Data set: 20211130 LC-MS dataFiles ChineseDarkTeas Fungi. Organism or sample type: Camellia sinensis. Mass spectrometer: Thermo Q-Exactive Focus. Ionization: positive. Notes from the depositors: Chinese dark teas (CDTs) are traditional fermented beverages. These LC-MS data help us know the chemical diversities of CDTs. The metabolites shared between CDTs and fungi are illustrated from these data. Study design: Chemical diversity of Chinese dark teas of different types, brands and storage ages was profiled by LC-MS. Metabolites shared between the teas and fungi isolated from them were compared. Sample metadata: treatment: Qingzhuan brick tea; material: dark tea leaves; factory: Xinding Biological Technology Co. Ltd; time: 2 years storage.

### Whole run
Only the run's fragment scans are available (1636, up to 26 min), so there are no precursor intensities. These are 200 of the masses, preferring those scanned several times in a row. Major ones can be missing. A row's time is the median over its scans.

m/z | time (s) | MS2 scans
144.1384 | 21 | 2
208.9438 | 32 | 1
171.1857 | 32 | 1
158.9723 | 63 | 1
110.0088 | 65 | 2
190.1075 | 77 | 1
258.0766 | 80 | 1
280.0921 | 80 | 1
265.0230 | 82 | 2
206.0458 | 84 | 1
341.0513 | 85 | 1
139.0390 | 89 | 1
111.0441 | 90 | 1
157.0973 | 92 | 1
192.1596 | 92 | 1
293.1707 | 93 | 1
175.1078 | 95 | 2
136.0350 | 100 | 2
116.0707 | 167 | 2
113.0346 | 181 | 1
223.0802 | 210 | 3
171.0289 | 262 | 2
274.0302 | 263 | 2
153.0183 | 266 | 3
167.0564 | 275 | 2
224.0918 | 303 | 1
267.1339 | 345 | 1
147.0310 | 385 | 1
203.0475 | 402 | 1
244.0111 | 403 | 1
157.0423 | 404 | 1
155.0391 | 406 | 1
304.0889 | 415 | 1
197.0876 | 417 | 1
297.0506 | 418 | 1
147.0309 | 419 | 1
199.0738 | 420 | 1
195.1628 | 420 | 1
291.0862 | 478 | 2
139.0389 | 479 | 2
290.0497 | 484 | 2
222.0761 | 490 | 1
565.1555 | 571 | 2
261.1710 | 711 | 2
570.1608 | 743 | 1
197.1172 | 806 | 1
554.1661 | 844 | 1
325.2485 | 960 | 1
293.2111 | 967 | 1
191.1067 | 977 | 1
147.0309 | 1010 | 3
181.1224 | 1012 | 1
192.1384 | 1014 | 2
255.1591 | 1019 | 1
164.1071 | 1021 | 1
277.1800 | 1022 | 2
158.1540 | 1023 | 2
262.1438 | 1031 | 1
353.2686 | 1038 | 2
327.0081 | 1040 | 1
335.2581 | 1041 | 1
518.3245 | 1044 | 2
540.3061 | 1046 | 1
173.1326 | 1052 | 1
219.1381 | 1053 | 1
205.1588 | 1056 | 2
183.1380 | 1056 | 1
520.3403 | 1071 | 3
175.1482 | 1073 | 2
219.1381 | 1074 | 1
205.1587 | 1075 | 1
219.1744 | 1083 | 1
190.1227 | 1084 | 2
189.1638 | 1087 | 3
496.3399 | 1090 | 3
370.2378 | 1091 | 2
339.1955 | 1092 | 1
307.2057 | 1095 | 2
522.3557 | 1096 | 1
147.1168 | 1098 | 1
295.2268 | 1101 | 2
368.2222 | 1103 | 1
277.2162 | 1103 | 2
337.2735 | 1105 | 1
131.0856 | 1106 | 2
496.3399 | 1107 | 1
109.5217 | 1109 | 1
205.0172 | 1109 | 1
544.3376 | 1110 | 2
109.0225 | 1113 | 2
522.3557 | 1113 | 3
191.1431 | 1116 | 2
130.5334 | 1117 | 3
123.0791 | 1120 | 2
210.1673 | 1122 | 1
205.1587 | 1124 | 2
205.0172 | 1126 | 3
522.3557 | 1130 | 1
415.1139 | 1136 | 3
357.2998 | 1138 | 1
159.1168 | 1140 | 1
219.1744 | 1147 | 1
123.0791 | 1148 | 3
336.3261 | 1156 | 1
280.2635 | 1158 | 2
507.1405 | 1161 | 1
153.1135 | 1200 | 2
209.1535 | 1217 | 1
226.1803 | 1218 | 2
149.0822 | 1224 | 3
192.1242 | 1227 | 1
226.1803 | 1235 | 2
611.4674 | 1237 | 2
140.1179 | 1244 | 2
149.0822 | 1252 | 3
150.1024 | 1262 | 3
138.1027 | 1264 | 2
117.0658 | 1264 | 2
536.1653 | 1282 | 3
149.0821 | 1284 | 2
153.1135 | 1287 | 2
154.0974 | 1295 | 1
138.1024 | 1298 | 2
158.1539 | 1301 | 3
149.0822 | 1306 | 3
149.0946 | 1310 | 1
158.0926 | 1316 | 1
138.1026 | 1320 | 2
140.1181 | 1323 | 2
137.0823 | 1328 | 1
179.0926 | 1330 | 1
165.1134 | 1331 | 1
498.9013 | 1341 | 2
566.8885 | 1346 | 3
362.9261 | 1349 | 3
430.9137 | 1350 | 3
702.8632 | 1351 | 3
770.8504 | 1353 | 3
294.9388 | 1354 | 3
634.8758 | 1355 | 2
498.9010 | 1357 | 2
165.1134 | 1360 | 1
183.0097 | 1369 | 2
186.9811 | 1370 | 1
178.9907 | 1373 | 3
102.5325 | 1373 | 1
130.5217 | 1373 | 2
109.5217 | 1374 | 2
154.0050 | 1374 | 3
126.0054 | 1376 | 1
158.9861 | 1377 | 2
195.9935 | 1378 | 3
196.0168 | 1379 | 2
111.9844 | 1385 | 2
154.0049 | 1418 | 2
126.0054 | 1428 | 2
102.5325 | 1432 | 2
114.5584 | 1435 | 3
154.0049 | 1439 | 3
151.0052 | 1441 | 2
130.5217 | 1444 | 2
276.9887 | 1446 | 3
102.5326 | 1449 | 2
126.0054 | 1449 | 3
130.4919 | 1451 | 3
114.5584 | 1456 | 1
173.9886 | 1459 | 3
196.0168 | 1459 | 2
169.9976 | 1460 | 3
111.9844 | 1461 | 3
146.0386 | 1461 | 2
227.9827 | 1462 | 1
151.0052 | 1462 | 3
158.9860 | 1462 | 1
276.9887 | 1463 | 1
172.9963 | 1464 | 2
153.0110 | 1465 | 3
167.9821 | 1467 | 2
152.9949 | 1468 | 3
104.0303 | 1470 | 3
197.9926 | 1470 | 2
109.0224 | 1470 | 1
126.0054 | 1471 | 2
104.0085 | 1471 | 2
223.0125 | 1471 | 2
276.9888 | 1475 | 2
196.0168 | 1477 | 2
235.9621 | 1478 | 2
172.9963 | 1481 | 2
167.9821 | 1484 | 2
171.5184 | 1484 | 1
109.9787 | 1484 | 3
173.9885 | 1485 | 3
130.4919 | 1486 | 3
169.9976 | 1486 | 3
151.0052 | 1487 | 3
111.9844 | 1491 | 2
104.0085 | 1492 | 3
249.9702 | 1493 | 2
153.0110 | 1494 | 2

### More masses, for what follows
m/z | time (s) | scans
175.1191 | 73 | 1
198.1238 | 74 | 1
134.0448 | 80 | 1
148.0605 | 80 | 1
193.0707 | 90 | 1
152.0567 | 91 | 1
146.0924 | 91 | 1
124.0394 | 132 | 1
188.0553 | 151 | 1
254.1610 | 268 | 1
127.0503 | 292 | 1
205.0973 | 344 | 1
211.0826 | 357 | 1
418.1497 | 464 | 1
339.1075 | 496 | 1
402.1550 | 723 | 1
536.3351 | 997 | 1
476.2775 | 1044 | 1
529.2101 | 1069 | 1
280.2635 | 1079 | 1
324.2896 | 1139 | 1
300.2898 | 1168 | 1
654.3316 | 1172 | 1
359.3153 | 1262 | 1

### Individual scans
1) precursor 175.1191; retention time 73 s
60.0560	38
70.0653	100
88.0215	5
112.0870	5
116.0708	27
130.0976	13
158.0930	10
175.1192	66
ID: Putatively Arginine (C6H14N4O2, [M+H]+): O=C(O)C(N)CCCNC(=N)N.
Fragment ions:
  175.1192: C6H15N4O2+ precursor
  158.0930: C6H12N3O2+ loss of NH3
  130.0976: C5H12N3O+ loss of CH3NO
  116.0708: C5H10NO2+ loss of CH5N3
  112.0870: C5H10N3+ loss of CH5NO2
  70.0653: C4H8N+

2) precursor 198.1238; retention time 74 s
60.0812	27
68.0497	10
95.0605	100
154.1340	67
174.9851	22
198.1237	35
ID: Likely Hercynine, C[N+](C)(C)C(Cc1cnc[nH]1)C(=O)[O-] (C9H15N3O2, [M+H]+). Estimated probability 0.70. Likely class: Carboxylic acids and derivatives.
Fragment ions:
  198.1237: C9H16N3O2+ precursor
  154.1340: C8H16N3+ loss of CO2
  95.0605: C5H7N2+
  68.0497: C4H6N+
  60.0812: C3H10N+ protonated trimethylamine
Ranked candidates for C9H15N3O2 [M+H]+:
  Hercynine, C[N+](C)(C)C(Cc1cnc[nH]1)C(=O)[O-], p=70%
  none of these, p=30%

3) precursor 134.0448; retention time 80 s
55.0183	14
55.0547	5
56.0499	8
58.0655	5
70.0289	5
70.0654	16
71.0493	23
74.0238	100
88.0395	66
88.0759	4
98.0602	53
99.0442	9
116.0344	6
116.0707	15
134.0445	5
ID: Aspartic acid, NC(CC(=O)O)C(=O)O; C4H7NO4, [M+H]+. No standard was run. Estimated probability 0.94. Likely class: Carboxylic acids and derivatives.
Fragment ions:
  134.0445: C4H8NO4+ precursor
  116.0344: C4H6NO3+ loss of H2O
  88.0395: C3H6NO2+ loss of CH2O2
  74.0238: C2H4NO2+ loss of C2H4O2
  70.0289: C3H4NO+ loss of CH2O2 + H2O
  56.0499: C3H6N+ loss of CH2O4
  55.0183: C3H3O+ loss of CH5NO3
Ranked candidates for C4H7NO4 [M+H]+:
  Aspartic acid, NC(CC(=O)O)C(=O)O, p=94%
  none of these, p=6%

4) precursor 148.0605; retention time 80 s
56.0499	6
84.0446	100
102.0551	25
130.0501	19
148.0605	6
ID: Level 2: glutamic acid | C5H9NO4 | [M+H]+ | NC(CCC(=O)O)C(=O)O. Class: Organic acids and derivatives > Carboxylic acids and derivatives.
Fragment ions:
  148.0605: C5H10NO4+ precursor
  130.0501: C5H8NO3+ loss of H2O
  102.0551: C4H8NO2+ loss of CH2O2
  84.0446: C4H6NO+ loss of CH2O2 + H2O
  56.0499: C3H6N+ loss of C2H4O4

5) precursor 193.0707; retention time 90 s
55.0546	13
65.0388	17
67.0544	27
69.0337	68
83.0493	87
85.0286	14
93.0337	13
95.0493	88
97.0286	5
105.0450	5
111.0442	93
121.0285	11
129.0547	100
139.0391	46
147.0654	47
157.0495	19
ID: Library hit: Quinic acid; C7H12O6; [M+H]+; O=C(O)C1(O)CC(O)C(O)C(O)C1.
Fragment ions:
  157.0495: C7H9O4+ loss of 2 H2O
  147.0654: C6H11O4+ loss of CH2O2
  139.0391: C7H7O3+ loss of 3 H2O
  129.0547: C6H9O3+ loss of CH2O2 + H2O
  121.0285: C7H5O2+
  111.0442: C6H7O2+
  97.0286: C5H5O2+
  95.0493: C6H7O+
  93.0337: C6H5O+
  85.0286: C4H5O2+
  83.0493: C5H7O+
  69.0337: C4H5O+
  67.0544: C5H7+
  65.0388: C5H5+
  55.0546: C4H7+

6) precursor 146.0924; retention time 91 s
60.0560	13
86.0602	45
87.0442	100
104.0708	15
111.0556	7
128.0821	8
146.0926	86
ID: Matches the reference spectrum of 4-guanidinobutanoic acid. Formula C5H11N3O2, ion [M+H]+, structure N=C(N)NCCCC(=O)O. Belongs to Carboxylic acids and derivatives.
Fragment ions:
  146.0926: C5H12N3O2+ precursor
  128.0821: C5H10N3O+ loss of H2O
  111.0556: C5H7N2O+ loss of H2O + NH3
  104.0708: C4H10NO2+ loss of CH2N2
  87.0442: C4H7O2+ loss of CH5N3
  86.0602: C4H8NO+ loss of CH4N2O

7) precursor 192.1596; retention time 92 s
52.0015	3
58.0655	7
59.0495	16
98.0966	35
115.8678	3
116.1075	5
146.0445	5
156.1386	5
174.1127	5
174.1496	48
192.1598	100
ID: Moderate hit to Triisopropanolamine, CC(O)CN(CC(C)O)CC(C)O; C9H21NO3 as [M+H]+. The formula is firmer than the structure.
Fragment ions:
  192.1598: C9H22NO3+ precursor
  174.1496: C9H20NO2+ loss of H2O
  156.1386: C9H18NO+ loss of 2 H2O
  116.1075: C6H14NO+ loss of C3H8O2
  98.0966: C6H12N+
  59.0495: C3H7O+

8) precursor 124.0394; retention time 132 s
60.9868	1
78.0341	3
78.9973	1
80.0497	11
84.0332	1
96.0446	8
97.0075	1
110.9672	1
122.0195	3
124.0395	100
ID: Likely nicotinic acid, O=C(O)c1cccnc1 (C6H5NO2, [M+H]+). Estimated probability 0.87. Likely class: Pyridines and derivatives.
Fragment ions:
  124.0395: C6H6NO2+ precursor
  96.0446: C5H6NO+ loss of CO
  80.0497: C5H6N+ loss of CO2
  78.0341: C5H4N+ loss of CH2O2
Ranked candidates for C6H5NO2 [M+H]+:
  nicotinic acid, O=C(O)c1cccnc1, p=87%
  none of these, p=13%

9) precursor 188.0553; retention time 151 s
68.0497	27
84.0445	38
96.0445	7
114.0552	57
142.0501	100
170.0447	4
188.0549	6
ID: [M+H]+ of C7H9NO5; best candidate, uncertain: 1-(carboxymethyl)-5-oxopyrrolidine-2-carboxylic acid, O=C(O)CN1C(=O)CCC1C(=O)O. Estimated probability 0.51.
Fragment ions:
  188.0549: C7H10NO5+ precursor
  170.0447: C7H8NO4+ loss of H2O
  142.0501: C6H8NO3+ loss of CH2O2
  114.0552: C5H8NO2+ loss of C2H2O3
  96.0445: C5H6NO+ loss of C2H4O4
  84.0445: C4H6NO+
  68.0497: C4H6N+
Ranked candidates for C7H9NO5 [M+H]+:
  1-(carboxymethyl)-5-oxopyrrolidine-2-carboxylic acid, O=C(O)CN1C(=O)CCC1C(=O)O, p=51%
  O=C(O)C(=O)C1CNC(C(=O)O)C1 (in silico), p=4%
  none of these, p=45%

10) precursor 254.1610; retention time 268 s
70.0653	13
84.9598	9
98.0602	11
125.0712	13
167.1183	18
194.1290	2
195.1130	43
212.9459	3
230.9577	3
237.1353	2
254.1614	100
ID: [M+H]+ of C11H19N5O2; a weak lead is Verpacamide A, NC(N)=NCCCC1NC(=O)C2CCCN2C1=O or something close to it. Estimated probability 0.65. Likely class: Carboxylic acids and derivatives.
Fragment ions:
  254.1614: C11H20N5O2+ precursor
  237.1353: C11H17N4O2+ loss of NH3
  195.1130: C10H15N2O2+ loss of CH5N3
  194.1290: C10H16N3O+ loss of CH4N2O
  167.1183: C9H15N2O+ loss of C2H5N3O
  125.0712: C6H9N2O+
  98.0602: C5H8NO+
  70.0653: C4H8N+

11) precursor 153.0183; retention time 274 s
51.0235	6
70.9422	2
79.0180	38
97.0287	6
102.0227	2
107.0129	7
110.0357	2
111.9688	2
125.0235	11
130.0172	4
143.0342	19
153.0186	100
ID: Gallic acid, O=C(O)c1cc(O)c(O)c(O)c1; C7H6O5, [M+H-H2O]+. No standard was run. Estimated probability 0.98. Likely class: Benzene and substituted derivatives.
Fragment ions:
  153.0186: C7H5O4+ precursor
  125.0235: C6H5O3+ loss of CO
  97.0287: C5H5O2+ loss of C2O2
  79.0180: C5H3O+ loss of C2H2O3
  51.0235: C4H3+
Ranked candidates for C7H6O5 [M+H-H2O]+:
  Gallic acid, O=C(O)c1cc(O)c(O)c(O)c1, p=98%
  none of these, p=2%

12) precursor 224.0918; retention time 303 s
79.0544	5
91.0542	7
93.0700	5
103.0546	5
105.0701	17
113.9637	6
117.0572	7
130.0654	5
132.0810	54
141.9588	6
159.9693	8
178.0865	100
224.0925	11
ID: [M+H]+ of C11H13NO4; best candidate, uncertain: 2-(carboxymethylamino)-3-phenylpropanoic acid, O=C(O)CNC(Cc1ccccc1)C(=O)O. Estimated probability 0.51. Likely class: Carboxylic acids and derivatives.
Fragment ions:
  224.0925: C11H14NO4+ precursor
  178.0865: C10H12NO2+ loss of CH2O2
  132.0810: C9H10N+ loss of C2H4O4
  130.0654: C9H8N+ loss of C2H6O4
  105.0701: C8H9+
  103.0546: C8H7+
  93.0700: C7H9+
  91.0542: C7H7+
  79.0544: C6H7+
Ranked candidates for C11H13NO4 [M+H]+:
  2-(carboxymethylamino)-3-phenylpropanoic acid, O=C(O)CNC(Cc1ccccc1)C(=O)O, p=51%
  none of these, p=49%

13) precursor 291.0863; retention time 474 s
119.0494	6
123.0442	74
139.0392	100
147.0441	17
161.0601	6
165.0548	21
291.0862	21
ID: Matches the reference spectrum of epicatechin. Formula C15H14O6, ion [M+H]+, structure Oc1cc(O)c2c(c1)OC(c1ccc(O)c(O)c1)C(O)C2. Could also be 3`,4,4`,5,7-Pentahydroxyflavan (Oc1cc(O)c2c(c1)OC(c1ccc(O)c(O)c1)CC2O).
Fragment ions:
  291.0862: C15H15O6+ precursor
  165.0548: C9H9O3+
  161.0601: C10H9O2+
  147.0441: C9H7O2+
  139.0392: C7H7O3+
  123.0442: C7H7O2+
  119.0494: C8H7O+

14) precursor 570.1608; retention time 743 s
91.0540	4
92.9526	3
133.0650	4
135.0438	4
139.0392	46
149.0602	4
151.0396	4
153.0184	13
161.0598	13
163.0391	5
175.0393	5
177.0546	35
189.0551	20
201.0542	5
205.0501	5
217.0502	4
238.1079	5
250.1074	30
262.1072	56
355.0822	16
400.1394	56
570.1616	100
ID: Tentative: Purines V-VIII gallate (C28H27NO12, [M+H]+), CCN1C(=O)CCC1c1c(O)cc(O)c2c1OC(c1cc(O)c(O)c(O)c1)C(OC(=O)c1cc(O)c(O)c(O)c1)C2, or a close isomer.
Fragment ions:
  570.1616: C28H28NO12+ precursor
  400.1394: C21H22NO7+
  355.0822: C19H15O7+
  262.1072: C14H16NO4+
  250.1074: C13H16NO4+
  238.1079: C12H16NO4+
  217.0502: C12H9O4+
  205.0501: C11H9O4+
  201.0542: C12H9O3+
  189.0551: C11H9O3+
  177.0546: C10H9O3+
  175.0393: C10H7O3+
  163.0391: C9H7O3+
  161.0598: C10H9O2+
  153.0184: C7H5O4+
  151.0396: C8H7O3+
  149.0602: C9H9O2+
  139.0392: C7H7O3+

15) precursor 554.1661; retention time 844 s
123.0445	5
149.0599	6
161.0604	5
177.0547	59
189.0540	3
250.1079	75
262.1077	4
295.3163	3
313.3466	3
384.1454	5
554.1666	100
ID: Level 3: C28H27NO11 | [M+H]+ | Purines I-IV gallate or isomer | CCN1C(=O)CCC1c1c(O)cc(O)c2c1OC(c1ccc(O)c(O)c1)C(OC(=O)c1cc(O)c(O)c(O)c1)C2.
Fragment ions:
  554.1666: C28H28NO11+ precursor
  384.1454: C21H22NO6+
  262.1077: C14H16NO4+
  250.1079: C13H16NO4+
  189.0540: C11H9O3+
  177.0547: C10H9O3+
  123.0445: C7H7O2+

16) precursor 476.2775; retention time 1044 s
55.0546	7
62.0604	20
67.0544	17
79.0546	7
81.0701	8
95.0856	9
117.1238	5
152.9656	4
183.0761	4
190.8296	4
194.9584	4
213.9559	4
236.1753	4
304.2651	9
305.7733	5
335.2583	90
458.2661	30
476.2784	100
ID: lysophosphatidylethanolamine; LPE 18:3; C23H42NO7P; [M+H]+.
Fragment ions:
  476.2784: C23H43NO7P+ precursor
  458.2661: C23H41NO6P+ loss of H2O
  335.2583: C21H35O3+
  95.0856: C7H11+
  81.0701: C6H9+
  79.0546: C6H7+
  67.0544: C5H7+
  62.0604: C2H8NO+
  55.0546: C4H7+

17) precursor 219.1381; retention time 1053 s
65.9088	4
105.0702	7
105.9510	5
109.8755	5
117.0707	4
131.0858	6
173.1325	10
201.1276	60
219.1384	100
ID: [M+H]+ of C14H18O2; a weak lead is Pterosin B, Cc1cc2c(c(C)c1CCO)C(=O)C(C)C2 or something close to it. Estimated probability 0.59.
Fragment ions:
  219.1384: C14H19O2+ precursor
  201.1276: C14H17O+ loss of H2O
  173.1325: C13H17+ loss of CH2O2
  131.0858: C10H11+ loss of C4H8O2
  117.0707: C9H9+
  105.0702: C8H9+
Ranked candidates for C14H18O2 [M+H]+:
  Pterosin B, Cc1cc2c(c(C)c1CCO)C(=O)C(C)C2, p=43%
  5-ethyl-3-hydroxy-3,8-dimethyl-1,2-dihydroazulen-6-one, CCc1cc2c(c(C)cc1=O)CCC2(C)O, p=3%
  none of these, p=54%

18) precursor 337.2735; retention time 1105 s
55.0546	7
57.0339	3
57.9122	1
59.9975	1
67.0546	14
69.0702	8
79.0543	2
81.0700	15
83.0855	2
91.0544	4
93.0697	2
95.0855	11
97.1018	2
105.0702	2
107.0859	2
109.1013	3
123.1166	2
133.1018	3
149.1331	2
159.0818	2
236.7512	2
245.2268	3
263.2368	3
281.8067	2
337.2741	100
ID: Tentatively the lipid MG 18:2 (C21H38O4, [M+H-H2O]+). Estimated probability 0.55.
Fragment ions:
  337.2741: C21H37O3+ precursor
  263.2368: C18H31O+ loss of C3H6O2
  245.2268: C18H29+ loss of C3H8O3
  149.1331: C11H17+
  133.1018: C10H13+
  123.1166: C9H15+
  109.1013: C8H13+
  107.0859: C8H11+
  105.0702: C8H9+
  97.1018: C7H13+
  95.0855: C7H11+
  93.0697: C7H9+
  91.0544: C7H7+
  83.0855: C6H11+
  81.0700: C6H9+
  79.0543: C6H7+
  69.0702: C5H9+
  67.0546: C5H7+
  57.0339: C3H5O+
  55.0546: C4H7+

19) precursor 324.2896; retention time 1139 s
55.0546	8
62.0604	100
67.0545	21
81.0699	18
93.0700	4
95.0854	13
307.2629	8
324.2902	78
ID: [M+H]+ of NAE 18:2, C20H37NO2. Estimated probability 0.99.
Fragment ions:
  324.2902: C20H38NO2+ precursor
  307.2629: C20H35O2+ loss of NH3
  95.0854: C7H11+
  93.0700: C7H9+
  81.0699: C6H9+
  67.0545: C5H7+
  62.0604: C2H8NO+
  55.0546: C4H7+

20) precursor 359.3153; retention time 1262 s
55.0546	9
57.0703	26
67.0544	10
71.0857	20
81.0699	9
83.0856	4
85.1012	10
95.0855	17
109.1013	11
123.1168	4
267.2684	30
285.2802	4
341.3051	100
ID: Level 3: C21H42O4 | [M+H]+ | MG 18:0 or isomer.
Fragment ions:
  341.3051: C21H41O3+ loss of H2O
  285.2802: C18H37O2+ loss of C3H6O2
  267.2684: C18H35O+ loss of C3H8O3
  123.1168: C9H15+
  109.1013: C8H13+
  95.0855: C7H11+
  85.1012: C6H13+
  83.0856: C6H11+
  81.0699: C6H9+
  71.0857: C5H11+
  67.0544: C5H7+
  57.0703: C4H9+
  55.0546: C4H7+

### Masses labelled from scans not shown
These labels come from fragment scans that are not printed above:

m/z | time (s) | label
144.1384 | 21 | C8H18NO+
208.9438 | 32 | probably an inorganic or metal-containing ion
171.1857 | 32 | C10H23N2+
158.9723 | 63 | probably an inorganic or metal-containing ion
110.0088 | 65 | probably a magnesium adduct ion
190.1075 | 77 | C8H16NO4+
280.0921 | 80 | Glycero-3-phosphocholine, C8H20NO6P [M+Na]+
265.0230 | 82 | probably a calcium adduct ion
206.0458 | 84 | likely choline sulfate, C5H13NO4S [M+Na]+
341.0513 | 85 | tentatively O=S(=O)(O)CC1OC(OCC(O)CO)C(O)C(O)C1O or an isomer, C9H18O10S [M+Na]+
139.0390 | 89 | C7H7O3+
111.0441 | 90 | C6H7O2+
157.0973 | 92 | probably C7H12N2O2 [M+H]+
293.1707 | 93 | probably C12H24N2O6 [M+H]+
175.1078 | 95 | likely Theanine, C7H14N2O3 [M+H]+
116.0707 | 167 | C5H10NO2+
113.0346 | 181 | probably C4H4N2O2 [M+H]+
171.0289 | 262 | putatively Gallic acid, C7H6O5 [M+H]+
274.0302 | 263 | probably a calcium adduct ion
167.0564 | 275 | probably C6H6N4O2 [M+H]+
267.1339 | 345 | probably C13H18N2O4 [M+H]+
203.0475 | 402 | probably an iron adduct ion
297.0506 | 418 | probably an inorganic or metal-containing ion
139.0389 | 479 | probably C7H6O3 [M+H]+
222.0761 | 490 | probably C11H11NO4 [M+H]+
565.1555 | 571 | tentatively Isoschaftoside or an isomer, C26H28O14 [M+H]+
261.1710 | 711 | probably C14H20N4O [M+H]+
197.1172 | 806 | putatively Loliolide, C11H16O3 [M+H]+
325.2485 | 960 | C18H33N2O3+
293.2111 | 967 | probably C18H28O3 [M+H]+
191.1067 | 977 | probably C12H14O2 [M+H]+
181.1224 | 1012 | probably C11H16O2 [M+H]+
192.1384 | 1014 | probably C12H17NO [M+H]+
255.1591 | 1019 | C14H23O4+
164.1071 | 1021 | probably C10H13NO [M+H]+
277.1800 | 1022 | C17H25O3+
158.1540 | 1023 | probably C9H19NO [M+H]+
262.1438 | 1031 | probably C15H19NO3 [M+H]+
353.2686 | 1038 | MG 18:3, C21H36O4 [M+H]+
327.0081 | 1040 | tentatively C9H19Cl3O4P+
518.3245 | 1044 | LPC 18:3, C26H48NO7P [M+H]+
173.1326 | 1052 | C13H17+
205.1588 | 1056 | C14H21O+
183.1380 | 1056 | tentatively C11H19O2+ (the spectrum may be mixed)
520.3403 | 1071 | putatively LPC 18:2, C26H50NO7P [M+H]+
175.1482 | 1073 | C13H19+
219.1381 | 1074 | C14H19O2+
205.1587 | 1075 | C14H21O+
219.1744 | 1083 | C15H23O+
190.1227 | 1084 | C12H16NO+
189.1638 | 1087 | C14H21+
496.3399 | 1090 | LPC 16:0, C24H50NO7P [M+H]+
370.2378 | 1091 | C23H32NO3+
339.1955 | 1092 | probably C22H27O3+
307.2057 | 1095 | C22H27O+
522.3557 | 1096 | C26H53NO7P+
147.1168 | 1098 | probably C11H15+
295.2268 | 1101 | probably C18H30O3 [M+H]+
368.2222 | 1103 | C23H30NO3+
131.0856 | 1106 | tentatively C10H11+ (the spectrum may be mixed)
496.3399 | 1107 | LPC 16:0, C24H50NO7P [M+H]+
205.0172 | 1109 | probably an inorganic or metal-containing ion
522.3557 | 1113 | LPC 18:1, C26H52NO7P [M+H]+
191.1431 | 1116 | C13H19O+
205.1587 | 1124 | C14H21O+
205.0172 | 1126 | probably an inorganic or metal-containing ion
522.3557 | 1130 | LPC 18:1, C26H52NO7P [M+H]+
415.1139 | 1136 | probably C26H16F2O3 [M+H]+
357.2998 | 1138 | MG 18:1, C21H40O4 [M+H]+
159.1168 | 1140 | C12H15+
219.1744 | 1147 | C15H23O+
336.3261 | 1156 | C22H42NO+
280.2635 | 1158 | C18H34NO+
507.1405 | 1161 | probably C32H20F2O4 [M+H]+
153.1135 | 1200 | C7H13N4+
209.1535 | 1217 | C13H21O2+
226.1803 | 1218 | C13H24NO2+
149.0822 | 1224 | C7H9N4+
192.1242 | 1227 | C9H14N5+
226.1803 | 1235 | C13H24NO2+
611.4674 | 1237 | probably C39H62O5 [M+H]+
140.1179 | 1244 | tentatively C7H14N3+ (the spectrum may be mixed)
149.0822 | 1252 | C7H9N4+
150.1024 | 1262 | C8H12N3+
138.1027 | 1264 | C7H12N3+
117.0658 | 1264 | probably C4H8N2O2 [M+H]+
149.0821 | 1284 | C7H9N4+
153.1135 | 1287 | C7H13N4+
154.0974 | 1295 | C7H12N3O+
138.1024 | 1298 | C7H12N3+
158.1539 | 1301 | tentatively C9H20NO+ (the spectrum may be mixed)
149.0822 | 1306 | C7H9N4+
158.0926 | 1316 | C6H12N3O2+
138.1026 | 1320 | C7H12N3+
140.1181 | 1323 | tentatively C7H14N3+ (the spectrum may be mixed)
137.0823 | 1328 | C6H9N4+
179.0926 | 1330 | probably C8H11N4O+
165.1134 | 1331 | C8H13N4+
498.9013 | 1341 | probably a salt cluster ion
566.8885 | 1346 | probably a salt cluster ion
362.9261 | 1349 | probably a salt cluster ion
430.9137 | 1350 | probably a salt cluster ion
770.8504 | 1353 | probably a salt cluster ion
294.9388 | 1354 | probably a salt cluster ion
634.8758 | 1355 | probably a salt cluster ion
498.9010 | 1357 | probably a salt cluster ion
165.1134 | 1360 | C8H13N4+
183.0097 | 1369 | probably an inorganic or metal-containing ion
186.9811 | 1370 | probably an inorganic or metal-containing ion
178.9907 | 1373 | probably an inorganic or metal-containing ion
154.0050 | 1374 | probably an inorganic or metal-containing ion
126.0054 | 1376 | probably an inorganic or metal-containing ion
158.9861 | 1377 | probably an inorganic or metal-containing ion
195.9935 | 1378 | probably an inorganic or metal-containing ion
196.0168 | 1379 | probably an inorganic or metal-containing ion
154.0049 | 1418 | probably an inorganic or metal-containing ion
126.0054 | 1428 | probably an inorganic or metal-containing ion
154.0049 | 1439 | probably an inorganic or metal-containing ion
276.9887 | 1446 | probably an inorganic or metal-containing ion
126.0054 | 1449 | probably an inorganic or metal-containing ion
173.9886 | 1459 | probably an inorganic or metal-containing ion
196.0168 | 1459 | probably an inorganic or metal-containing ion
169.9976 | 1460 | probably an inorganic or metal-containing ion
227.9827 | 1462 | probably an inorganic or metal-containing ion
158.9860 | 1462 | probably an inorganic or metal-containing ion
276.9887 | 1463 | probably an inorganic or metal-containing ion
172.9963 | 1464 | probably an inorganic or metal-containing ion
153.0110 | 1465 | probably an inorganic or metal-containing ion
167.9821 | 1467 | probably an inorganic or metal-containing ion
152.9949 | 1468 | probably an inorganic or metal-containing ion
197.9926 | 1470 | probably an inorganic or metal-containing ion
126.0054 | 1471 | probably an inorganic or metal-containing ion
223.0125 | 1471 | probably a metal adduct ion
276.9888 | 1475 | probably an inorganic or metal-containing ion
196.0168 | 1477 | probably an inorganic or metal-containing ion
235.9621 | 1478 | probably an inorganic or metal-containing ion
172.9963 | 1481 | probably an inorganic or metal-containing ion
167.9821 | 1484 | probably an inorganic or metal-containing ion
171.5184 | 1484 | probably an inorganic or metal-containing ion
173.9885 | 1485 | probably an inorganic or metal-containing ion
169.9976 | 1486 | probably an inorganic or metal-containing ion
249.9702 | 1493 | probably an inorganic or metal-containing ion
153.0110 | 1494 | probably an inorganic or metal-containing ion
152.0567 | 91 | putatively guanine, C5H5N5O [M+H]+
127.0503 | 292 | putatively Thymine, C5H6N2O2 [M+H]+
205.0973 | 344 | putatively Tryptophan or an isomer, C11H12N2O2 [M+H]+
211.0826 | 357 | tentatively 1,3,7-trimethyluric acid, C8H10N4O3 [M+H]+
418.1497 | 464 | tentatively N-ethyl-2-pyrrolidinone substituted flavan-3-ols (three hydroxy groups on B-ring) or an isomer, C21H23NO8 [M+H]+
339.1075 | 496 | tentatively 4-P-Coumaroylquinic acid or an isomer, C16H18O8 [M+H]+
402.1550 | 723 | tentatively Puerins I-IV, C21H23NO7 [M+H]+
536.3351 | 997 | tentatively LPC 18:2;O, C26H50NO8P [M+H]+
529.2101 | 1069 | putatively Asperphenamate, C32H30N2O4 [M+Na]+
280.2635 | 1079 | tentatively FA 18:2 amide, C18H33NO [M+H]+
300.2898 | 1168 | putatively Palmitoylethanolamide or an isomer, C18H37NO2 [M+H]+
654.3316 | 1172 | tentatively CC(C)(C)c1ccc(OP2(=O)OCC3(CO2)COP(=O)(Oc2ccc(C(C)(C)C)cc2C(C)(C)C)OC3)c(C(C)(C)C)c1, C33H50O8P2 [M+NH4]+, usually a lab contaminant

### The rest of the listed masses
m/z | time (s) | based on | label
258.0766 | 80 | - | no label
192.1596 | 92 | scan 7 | tentatively Triisopropanolamine or an isomer, C9H21NO3 [M+H]+, usually a lab contaminant
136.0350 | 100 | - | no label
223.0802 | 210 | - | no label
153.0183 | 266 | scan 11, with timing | probably [M+H-H2O]+ of the molecule that gives 171.0289 (putatively Gallic acid)
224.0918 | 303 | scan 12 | tentatively 2-(carboxymethylamino)-3-phenylpropanoic acid, C11H13NO4 [M+H]+
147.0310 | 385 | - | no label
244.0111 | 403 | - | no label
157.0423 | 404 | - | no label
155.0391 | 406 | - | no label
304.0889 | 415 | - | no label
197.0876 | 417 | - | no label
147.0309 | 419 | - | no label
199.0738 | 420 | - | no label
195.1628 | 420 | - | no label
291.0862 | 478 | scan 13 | putatively epicatechin or an isomer, C15H14O6 [M+H]+
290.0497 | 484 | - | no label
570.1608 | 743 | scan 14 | tentatively Purines V-VIII gallate or an isomer, C28H27NO12 [M+H]+
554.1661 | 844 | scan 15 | tentatively Purines I-IV gallate or an isomer, C28H27NO11 [M+H]+
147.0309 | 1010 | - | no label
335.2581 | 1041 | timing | probably [M+H-H2O]+ of the molecule that gives 353.2686 (MG 18:3)
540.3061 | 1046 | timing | probably [M+Na]+ of the molecule that gives 518.3245 (LPC 18:3)
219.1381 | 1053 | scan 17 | tentatively Pterosin B or an isomer, C14H18O2 [M+H]+
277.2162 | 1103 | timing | probably [M+H-H2O]+ of the molecule that gives 295.2268 (C18H30O3)
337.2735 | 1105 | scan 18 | tentatively MG 18:2, C21H38O4 [M+H-H2O]+
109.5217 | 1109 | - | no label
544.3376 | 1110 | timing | probably [M+Na]+ of the molecule that gives 522.3557 (LPC 18:1)
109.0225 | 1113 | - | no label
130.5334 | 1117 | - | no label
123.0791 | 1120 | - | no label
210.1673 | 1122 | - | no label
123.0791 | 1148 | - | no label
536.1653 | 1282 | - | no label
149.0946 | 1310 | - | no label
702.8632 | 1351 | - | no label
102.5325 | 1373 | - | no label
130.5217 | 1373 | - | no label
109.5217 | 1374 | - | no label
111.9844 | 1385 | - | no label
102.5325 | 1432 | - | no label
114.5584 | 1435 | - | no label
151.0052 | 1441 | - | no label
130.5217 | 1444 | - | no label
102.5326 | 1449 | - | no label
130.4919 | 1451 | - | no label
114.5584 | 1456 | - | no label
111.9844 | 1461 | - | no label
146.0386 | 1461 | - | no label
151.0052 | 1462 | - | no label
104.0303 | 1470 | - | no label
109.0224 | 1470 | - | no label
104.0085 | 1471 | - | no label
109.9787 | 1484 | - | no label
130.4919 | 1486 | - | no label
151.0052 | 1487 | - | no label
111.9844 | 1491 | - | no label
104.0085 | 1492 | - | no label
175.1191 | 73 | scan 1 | putatively Arginine, C6H14N4O2 [M+H]+
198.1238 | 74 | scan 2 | likely Hercynine, C9H15N3O2 [M+H]+
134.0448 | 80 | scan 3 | Aspartic acid, C4H7NO4 [M+H]+
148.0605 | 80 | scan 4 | putatively glutamic acid, C5H9NO4 [M+H]+
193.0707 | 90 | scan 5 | putatively Quinic acid, C7H12O6 [M+H]+
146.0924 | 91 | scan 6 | putatively 4-guanidinobutanoic acid, C5H11N3O2 [M+H]+
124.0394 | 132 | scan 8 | likely nicotinic acid, C6H5NO2 [M+H]+
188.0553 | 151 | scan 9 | tentatively 1-(carboxymethyl)-5-oxopyrrolidine-2-carboxylic acid, C7H9NO5 [M+H]+
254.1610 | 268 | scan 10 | tentatively Verpacamide A or an isomer, C11H19N5O2 [M+H]+
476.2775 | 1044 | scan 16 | LPE 18:3, C23H42NO7P [M+H]+
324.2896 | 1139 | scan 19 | NAE 18:2, C20H37NO2 [M+H]+
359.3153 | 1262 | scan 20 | tentatively MG 18:0 or an isomer, C21H42O4 [M+H]+

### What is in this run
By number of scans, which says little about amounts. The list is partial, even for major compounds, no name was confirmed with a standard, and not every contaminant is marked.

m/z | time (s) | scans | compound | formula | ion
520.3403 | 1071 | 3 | putatively LPC 18:2 | C26H50NO7P | [M+H]+
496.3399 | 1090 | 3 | LPC 16:0 | C24H50NO7P | [M+H]+
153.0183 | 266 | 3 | putatively Gallic acid | C7H6O5 | probably [M+H-H2O]+
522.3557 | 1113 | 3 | LPC 18:1 | C26H52NO7P | [M+H]+
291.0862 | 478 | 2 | putatively epicatechin or an isomer | C15H14O6 | [M+H]+
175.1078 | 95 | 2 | likely Theanine | C7H14N2O3 | [M+H]+
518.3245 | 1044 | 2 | LPC 18:3 | C26H48NO7P | [M+H]+
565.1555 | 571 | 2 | tentatively Isoschaftoside or an isomer | C26H28O14 | [M+H]+
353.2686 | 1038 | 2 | MG 18:3 | C21H36O4 | [M+H]+
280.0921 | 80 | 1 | Glycero-3-phosphocholine | C8H20NO6P | [M+Na]+
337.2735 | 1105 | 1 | tentatively MG 18:2 | C21H38O4 | [M+H-H2O]+
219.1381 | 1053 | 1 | tentatively Pterosin B or an isomer | C14H18O2 | [M+H]+
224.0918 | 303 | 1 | tentatively 2-(carboxymethylamino)-3-phenylpropanoic acid | C11H13NO4 | [M+H]+
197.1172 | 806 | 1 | putatively Loliolide | C11H16O3 | [M+H]+
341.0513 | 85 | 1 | tentatively O=S(=O)(O)CC1OC(OCC(O)CO)C(O)C(O)C1O or an isomer | C9H18O10S | [M+Na]+
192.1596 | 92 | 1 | tentatively Triisopropanolamine or an isomer, usually a lab contaminant | C9H21NO3 | [M+H]+
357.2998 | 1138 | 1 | MG 18:1 | C21H40O4 | [M+H]+
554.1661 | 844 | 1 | tentatively Purines I-IV gallate or an isomer | C28H27NO11 | [M+H]+
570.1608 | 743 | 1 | tentatively Purines V-VIII gallate or an isomer | C28H27NO12 | [M+H]+
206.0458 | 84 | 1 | likely choline sulfate | C5H13NO4S | [M+Na]+
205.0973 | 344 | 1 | putatively Tryptophan or an isomer | C11H12N2O2 | [M+H]+
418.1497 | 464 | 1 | tentatively N-ethyl-2-pyrrolidinone substituted flavan-3-ols (three hydroxy groups on B-ring) or an isomer | C21H23NO8 | [M+H]+
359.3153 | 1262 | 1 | tentatively MG 18:0 or an isomer | C21H42O4 | [M+H]+
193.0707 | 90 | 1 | putatively Quinic acid | C7H12O6 | [M+H]+
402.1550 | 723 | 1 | tentatively Puerins I-IV | C21H23NO7 | [M+H]+
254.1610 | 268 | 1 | tentatively Verpacamide A or an isomer | C11H19N5O2 | [M+H]+
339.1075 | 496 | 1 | tentatively 4-P-Coumaroylquinic acid or an isomer | C16H18O8 | [M+H]+
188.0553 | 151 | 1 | tentatively 1-(carboxymethyl)-5-oxopyrrolidine-2-carboxylic acid | C7H9NO5 | [M+H]+
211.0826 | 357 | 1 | tentatively 1,3,7-trimethyluric acid | C8H10N4O3 | [M+H]+
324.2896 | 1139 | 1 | NAE 18:2 | C20H37NO2 | [M+H]+
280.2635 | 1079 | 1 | tentatively FA 18:2 amide | C18H33NO | [M+H]+
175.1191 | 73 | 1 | putatively Arginine | C6H14N4O2 | [M+H]+
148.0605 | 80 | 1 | putatively glutamic acid | C5H9NO4 | [M+H]+
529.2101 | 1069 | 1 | putatively Asperphenamate | C32H30N2O4 | [M+Na]+
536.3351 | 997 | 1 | tentatively LPC 18:2;O | C26H50NO8P | [M+H]+
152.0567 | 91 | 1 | putatively guanine | C5H5N5O | [M+H]+
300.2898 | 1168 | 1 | putatively Palmitoylethanolamide or an isomer | C18H37NO2 | [M+H]+
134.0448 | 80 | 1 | Aspartic acid | C4H7NO4 | [M+H]+
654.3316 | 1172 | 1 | tentatively CC(C)(C)c1ccc(OP2(=O)OCC3(CO2)COP(=O)(Oc2ccc(C(C)(C)C)cc2C(C)(C)C)OC3)c(C(C)(C)C)c1, usually a lab contaminant | C33H50O8P2 | [M+NH4]+
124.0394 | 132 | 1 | likely nicotinic acid | C6H5NO2 | [M+H]+
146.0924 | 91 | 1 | putatively 4-guanidinobutanoic acid | C5H11N3O2 | [M+H]+
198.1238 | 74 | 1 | likely Hercynine | C9H15N3O2 | [M+H]+
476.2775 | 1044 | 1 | LPE 18:3 | C23H42NO7P | [M+H]+
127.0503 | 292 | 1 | putatively Thymine | C5H6N2O2 | [M+H]+